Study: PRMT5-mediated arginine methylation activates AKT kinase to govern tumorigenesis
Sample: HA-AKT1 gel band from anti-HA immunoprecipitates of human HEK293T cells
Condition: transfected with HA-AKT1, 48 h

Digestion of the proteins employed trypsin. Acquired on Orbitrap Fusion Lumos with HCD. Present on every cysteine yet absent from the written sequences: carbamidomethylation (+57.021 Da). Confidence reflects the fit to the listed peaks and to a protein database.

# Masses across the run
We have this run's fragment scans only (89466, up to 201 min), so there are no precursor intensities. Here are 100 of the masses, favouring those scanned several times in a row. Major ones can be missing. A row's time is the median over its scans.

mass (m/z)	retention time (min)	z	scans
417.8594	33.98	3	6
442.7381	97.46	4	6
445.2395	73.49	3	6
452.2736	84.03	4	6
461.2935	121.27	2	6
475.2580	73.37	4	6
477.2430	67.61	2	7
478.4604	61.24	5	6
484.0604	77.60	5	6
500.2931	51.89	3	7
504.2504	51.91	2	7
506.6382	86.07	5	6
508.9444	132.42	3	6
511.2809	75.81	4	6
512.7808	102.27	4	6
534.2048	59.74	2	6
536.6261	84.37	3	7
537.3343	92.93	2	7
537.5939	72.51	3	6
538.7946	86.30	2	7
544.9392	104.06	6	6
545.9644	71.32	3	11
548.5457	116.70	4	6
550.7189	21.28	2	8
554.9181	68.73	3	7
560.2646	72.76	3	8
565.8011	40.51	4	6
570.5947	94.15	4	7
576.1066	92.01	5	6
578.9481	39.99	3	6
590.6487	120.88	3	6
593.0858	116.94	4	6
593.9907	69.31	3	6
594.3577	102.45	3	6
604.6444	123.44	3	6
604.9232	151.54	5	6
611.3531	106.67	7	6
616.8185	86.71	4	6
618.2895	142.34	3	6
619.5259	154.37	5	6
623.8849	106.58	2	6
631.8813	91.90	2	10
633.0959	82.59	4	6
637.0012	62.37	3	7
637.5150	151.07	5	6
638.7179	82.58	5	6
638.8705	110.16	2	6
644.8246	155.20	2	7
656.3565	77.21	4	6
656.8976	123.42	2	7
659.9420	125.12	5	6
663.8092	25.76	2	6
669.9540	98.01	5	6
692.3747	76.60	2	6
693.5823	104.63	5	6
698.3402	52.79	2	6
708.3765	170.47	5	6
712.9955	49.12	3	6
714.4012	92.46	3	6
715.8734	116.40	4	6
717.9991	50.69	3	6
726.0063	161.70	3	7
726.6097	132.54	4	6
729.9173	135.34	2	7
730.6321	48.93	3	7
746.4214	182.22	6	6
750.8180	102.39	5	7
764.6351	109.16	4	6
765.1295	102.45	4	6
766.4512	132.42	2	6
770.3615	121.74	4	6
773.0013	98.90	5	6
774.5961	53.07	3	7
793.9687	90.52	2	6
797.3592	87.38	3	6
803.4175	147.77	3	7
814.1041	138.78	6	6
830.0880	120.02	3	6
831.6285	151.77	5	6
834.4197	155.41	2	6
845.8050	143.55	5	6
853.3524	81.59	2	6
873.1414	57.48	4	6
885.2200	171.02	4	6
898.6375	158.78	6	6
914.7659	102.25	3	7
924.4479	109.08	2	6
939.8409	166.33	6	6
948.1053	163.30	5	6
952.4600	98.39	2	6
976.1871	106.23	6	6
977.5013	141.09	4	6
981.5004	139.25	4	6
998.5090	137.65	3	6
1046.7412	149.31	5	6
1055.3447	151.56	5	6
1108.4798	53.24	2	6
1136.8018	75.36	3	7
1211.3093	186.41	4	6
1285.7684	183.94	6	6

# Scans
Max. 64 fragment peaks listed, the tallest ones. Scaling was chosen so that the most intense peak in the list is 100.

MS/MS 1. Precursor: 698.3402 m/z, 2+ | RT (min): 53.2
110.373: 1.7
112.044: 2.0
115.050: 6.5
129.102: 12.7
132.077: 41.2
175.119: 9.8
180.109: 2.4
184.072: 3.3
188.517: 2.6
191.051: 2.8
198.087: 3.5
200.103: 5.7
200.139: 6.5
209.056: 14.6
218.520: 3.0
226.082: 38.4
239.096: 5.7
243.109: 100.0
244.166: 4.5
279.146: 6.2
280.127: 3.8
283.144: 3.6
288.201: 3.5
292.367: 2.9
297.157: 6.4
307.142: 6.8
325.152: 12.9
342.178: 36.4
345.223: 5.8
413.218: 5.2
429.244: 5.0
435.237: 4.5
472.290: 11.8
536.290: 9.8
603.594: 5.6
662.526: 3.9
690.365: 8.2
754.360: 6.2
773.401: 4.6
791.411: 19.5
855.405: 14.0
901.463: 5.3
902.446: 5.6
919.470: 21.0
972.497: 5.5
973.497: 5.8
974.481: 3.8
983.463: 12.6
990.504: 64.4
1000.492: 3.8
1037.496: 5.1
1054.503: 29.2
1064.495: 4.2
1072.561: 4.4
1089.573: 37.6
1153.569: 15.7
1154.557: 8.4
Identified fragments:
mz,ion
175.119,y1
288.201,y2
435.237,y3
536.290,y4
754.360,y5
855.405,y6
983.463,y7
1054.503,y8
1153.569,y9
243.109,b2
342.178,b3
413.218,b4
472.290,y4-CH4SO
791.411,y6-CH4SO
919.470,y7-CH4SO
990.504,y8-CH4SO
1089.573,y9-CH4SO
226.082,b2-NH3
325.152,b3-NH3
200.103,int. AQ
Best hit: NQVAQTW(diox)TM(ox)LR, 0.90
From: GATOR2 complex protein WDR24 (WDR24, Q96S15)

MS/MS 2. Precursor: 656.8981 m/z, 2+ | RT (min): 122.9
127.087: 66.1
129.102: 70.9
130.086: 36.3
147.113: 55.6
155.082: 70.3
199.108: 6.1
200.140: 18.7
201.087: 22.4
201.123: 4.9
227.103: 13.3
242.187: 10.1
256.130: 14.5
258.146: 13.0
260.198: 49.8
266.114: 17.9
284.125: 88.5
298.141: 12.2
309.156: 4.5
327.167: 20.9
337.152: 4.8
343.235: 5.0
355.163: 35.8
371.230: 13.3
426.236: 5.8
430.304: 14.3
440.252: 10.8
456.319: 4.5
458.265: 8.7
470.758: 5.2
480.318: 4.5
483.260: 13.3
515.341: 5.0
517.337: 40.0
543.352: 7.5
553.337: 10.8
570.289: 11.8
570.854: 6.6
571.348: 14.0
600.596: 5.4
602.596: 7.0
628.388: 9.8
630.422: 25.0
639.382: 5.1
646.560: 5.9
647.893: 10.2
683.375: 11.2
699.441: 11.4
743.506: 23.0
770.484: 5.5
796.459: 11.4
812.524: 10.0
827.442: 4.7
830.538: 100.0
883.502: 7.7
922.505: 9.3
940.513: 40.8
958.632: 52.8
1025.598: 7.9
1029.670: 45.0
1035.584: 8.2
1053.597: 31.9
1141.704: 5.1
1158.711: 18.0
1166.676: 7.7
Identified fragments:
mz,ion
147.113,y1
260.198,y2
430.304,y4
517.337,y5
630.422,y6
743.506,y7
830.538,y8
958.632,y9
1029.670,y10
515.341,y10²⁺
1158.711,y11
628.388,y12²⁺
155.082,b2
284.125,b3
355.163,b4
483.260,b5
570.289,b6
683.375,b7
796.459,b8
940.513,b10
470.758,b10²⁺
1053.597,b11
1166.676,b12
129.102,y1-H2O
130.086,y1-NH3
242.187,y2-H2O
812.524,y8-H2O
570.854,y11-H2O²⁺
571.348,y11-NH3²⁺
266.114,b3-H2O
337.152,b4-H2O
922.505,b10-H2O
1035.584,b11-H2O
127.087,a2
256.130,a3
327.167,a4
1025.598,a11
647.893,p-H2O²⁺
199.108,int. PE-CO
200.140,int. AK
201.087,int. EA
201.123,int. SL
227.103,int. PE
258.146,int. LSG
298.141,int. PEA
371.230,int. LLSG
426.236,int. PEAK
Best hit: GPEAKSLLSGLLK, 0.99
From: RAC-alpha serine/threonine-protein kinase (AKT1, P31749)

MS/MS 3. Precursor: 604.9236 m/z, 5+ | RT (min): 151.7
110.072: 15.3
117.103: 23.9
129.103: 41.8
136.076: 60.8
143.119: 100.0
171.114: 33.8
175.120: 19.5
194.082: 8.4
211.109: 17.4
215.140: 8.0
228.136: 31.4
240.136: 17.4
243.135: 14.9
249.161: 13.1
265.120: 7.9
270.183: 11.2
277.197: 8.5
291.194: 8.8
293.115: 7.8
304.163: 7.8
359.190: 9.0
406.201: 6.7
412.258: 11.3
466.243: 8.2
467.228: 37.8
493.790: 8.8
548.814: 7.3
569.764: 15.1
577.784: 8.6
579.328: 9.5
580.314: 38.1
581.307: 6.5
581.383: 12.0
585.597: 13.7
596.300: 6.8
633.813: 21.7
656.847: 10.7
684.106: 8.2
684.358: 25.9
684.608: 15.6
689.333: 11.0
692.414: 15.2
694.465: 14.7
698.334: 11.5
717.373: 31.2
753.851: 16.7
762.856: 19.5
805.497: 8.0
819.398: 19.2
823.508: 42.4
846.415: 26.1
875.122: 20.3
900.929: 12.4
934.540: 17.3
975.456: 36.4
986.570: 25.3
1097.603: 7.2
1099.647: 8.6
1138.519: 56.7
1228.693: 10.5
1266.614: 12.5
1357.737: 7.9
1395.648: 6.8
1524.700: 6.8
Identified fragments:
mz,ion
175.120,y1
304.163,y2
467.228,y3
580.314,y4
717.373,y5
359.190,y5²⁺
846.415,y6
975.456,y7
1138.519,y8
569.764,y8²⁺
1266.614,y9
633.813,y9²⁺
698.334,y10²⁺
1524.700,y11
762.856,y11²⁺
819.398,y12²⁺
900.929,y13²⁺
875.122,y20³⁺
171.114,b2
270.183,b3
692.414,b12²⁺
689.333,y10-H2O²⁺
753.851,y11-H2O²⁺
143.119,a2
215.140,int. LE-CO
228.136,int. VQ
243.135,int. LE
265.120,int. EY-CO
293.115,int. EY
406.201,int. LEY
581.383,int. PTRLL
694.465,int. PTRLLL
110.072,Imm-H
136.076,Imm-Y
Best hit: GLVQPTRLLLEYLEEKYEEHLYER, 0.99
From: Glutathione S-transferase class-mu 26 kDa isozyme (P08515, Schistosoma japonicum)

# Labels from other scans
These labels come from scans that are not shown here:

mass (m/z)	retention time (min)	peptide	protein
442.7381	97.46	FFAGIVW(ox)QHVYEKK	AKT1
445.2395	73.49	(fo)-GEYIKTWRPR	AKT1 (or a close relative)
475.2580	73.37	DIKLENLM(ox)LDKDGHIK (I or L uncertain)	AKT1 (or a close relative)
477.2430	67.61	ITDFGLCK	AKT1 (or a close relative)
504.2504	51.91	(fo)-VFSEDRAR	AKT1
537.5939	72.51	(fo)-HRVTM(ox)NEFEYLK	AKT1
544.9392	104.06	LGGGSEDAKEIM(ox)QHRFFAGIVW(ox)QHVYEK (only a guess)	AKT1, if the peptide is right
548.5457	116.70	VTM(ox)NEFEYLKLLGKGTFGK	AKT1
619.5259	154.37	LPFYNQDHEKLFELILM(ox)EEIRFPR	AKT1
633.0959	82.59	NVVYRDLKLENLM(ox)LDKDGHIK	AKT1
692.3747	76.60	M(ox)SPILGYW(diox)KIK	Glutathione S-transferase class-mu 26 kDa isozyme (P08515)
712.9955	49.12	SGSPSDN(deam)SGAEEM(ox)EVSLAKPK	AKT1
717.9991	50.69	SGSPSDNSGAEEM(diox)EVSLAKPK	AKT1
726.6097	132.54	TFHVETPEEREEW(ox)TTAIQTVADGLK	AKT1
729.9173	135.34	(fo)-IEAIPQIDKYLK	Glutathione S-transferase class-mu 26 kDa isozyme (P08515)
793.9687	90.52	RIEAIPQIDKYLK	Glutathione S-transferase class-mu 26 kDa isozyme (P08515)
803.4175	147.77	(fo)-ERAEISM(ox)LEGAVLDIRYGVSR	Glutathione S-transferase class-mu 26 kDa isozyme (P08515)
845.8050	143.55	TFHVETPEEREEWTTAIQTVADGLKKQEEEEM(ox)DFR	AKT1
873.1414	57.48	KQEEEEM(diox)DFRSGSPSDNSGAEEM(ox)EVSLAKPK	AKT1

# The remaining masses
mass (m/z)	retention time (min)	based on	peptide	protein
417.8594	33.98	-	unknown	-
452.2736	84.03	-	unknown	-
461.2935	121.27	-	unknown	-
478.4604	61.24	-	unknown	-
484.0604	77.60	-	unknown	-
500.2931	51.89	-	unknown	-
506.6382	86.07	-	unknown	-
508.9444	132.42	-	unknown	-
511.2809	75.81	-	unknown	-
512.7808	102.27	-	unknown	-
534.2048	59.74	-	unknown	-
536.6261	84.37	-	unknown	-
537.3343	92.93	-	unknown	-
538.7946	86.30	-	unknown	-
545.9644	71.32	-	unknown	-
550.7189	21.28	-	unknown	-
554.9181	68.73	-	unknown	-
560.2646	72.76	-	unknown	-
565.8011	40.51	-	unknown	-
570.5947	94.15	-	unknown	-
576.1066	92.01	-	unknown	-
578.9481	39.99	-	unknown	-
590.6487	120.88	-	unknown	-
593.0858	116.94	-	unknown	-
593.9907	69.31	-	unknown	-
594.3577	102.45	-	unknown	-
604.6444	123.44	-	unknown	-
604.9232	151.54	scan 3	GLVQPTRLLLEYLEEKYEEHLYER	Glutathione S-transferase class-mu 26 kDa isozyme (P08515)
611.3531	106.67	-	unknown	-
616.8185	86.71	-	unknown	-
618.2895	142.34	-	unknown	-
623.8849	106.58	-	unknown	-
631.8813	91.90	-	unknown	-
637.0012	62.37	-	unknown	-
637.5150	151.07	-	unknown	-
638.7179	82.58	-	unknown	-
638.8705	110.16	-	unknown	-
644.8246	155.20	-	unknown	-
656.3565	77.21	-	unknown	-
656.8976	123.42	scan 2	GPEAKSLLSGLLK	AKT1
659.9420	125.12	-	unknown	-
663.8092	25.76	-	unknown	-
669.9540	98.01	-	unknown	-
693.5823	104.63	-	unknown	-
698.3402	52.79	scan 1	NQVAQTW(diox)TM(ox)LR	WDR24
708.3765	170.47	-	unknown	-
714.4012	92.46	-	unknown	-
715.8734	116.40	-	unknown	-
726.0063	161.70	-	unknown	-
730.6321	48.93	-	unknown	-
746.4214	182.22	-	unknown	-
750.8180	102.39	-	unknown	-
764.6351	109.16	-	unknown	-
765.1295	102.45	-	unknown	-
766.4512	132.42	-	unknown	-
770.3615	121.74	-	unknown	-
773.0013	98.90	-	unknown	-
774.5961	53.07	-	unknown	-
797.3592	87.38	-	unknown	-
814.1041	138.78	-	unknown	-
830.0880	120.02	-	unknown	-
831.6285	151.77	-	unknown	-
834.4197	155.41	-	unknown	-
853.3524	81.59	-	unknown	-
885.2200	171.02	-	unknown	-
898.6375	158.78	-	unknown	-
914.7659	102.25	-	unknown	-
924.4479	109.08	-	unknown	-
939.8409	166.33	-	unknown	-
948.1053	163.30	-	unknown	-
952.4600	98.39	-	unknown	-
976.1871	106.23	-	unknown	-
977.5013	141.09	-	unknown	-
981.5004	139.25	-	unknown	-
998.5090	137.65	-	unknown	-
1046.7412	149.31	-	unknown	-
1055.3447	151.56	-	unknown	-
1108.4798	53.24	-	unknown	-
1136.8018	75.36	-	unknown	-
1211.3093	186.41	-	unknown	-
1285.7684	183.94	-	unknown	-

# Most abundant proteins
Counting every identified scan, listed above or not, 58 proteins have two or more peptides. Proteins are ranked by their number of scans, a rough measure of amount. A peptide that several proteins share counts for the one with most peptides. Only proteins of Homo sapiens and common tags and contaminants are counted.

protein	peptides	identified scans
RAC-alpha serine/threonine-protein kinase (AKT1, P31749)	215	2507
Glutathione S-transferase class-mu 26 kDa isozyme (P08515, Schistosoma japonicum)	78	1112
GATOR2 complex protein WDR24 (WDR24, Q96S15)	104	534
Heat shock protein HSP 90-beta (HSP90AB1, P08238)	48	129
Heat shock cognate 71 kDa protein (HSPA8, P11142)	41	118
Heat shock protein HSP 90-alpha (HSP90AA1, P07900)	30	69
Heat shock 70 kDa protein 1A (HSPA1A, P0DMV8)	20	46
Heterogeneous nuclear ribonucleoprotein U (HNRNPU, Q00839)	20	36
RAC-gamma serine/threonine-protein kinase (AKT3, Q9Y243)	10	30
Heterogeneous nuclear ribonucleoprotein M (HNRNPM, P52272)	18	26
Stress-70 protein, mitochondrial (HSPA9, P38646)	15	23
Splicing factor, proline- and glutamine-rich (SFPQ, P23246)	14	22
Ubiquitin-ribosomal protein eL40 fusion protein (UBA52, P62987) (or a close relative)	11	22
Endoplasmic reticulum chaperone BiP (HSPA5, P11021)	15	21
Isoform 3 of Cysteine--tRNA ligase, cytoplasmic (CARS1, P49589-3)	12	19
Trypsin (P00761, Sus scrofa), a common contaminant	4	19
Alpha-S1-casein (CSN1S1, P02662, Bos taurus), a common contaminant	8	15
Actin, cytoplasmic 2 (ACTG1, P63261) (or a close relative)	5	14
Polyadenylate-binding protein 1 (PABPC1, P11940)	8	13
Alpha-S2-casein (CSN1S2, P02663, Bos taurus), a common contaminant	6	13
DNA damage-binding protein 1 (DDB1, Q16531)	6	12
Elongation factor 1-alpha 1 (EEF1A1, P68104) (or a close relative)	9	11
Albumin (ALB, P02769, Bos taurus), a common contaminant	7	11
RAC-beta serine/threonine-protein kinase (AKT2, P31751)	5	11
Keratin, type I cytoskeletal 10 (KRT10, P13645), a common contaminant	7	10
Keratin, type II cytoskeletal 1 (KRT1, P04264), a common contaminant	7	10
Interleukin enhancer-binding factor 3 (ILF3, Q12906)	6	10
Protein arginine N-methyltransferase 5 (PRMT5, O14744)	8	9
Heat shock protein 105 kDa (HSPH1, Q92598)	7	9
ATP-dependent RNA helicase DDX3X (DDX3X, O00571)	7	9
Elongation factor 2 (EEF2, P13639)	4	8
Lysine--tRNA ligase (KARS1, Q15046)	4	8
Keratin, type II cytoskeletal 2 epidermal (KRT2, P35908), a common contaminant	4	8
Matrix-remodeling-associated protein 5 (MXRA5, Q9NR99)	2	7
Poly [ADP-ribose] polymerase 1 (PARP1, P09874)	4	5
Isoform 1 of Fragile X messenger ribonucleoprotein 1 (FMR1, Q06787-2)	4	5
Protein LYRIC (MTDH, Q86UE4)	3	5
Kappa-casein (CSN3, P02668, Bos taurus), a common contaminant	2	5
GTP-binding protein 4 (GTPBP4, Q9BZE4)	4	4
Phosphoglycerate kinase 1 (PGK1, P00558)	3	4
Beta-lactoglobulin (LGB, P02754, Bos taurus), a common contaminant	3	4
Staphylococcal nuclease domain-containing protein 1 (SND1, Q7KZF4)	2	4
RNA-binding protein FXR2 (FXR2, P51116)	3	3
Keratin, type I cytoskeletal 9 (KRT9, P35527), a common contaminant	2	3
Probable ATP-dependent RNA helicase DDX17 (DDX17, Q92841)	2	3
Nucleophosmin (NPM1, P06748)	2	3
Beta-casein (CSN2, P02666, Bos taurus), a common contaminant	2	3
SWI/SNF complex subunit SMARCC1 (SMARCC1, Q92922)	2	2
Nucleolar RNA helicase 2 (DDX21, Q9NR30)	2	2
ATP-dependent RNA helicase DDX1 (DDX1, Q92499)	2	2
Myosin-9 (MYH9, P35579)	2	2
Rab11 family-interacting protein 5 (RAB11FIP5, Q9BXF6)	2	2
Tubulin alpha-1A chain (TUBA1A, Q71U36) (or a close relative)	2	2
Melanoma-associated antigen D1 (MAGED1, Q9Y5V3)	2	2
Large ribosomal subunit protein uL4 (RPL4, P36578)	2	2
Matrin-3 (MATR3, P43243)	2	2
Elongation factor 1-gamma (EEF1G, P26641)	2	2
Heat shock 70 kDa protein 4 (HSPA4, P34932)	2	2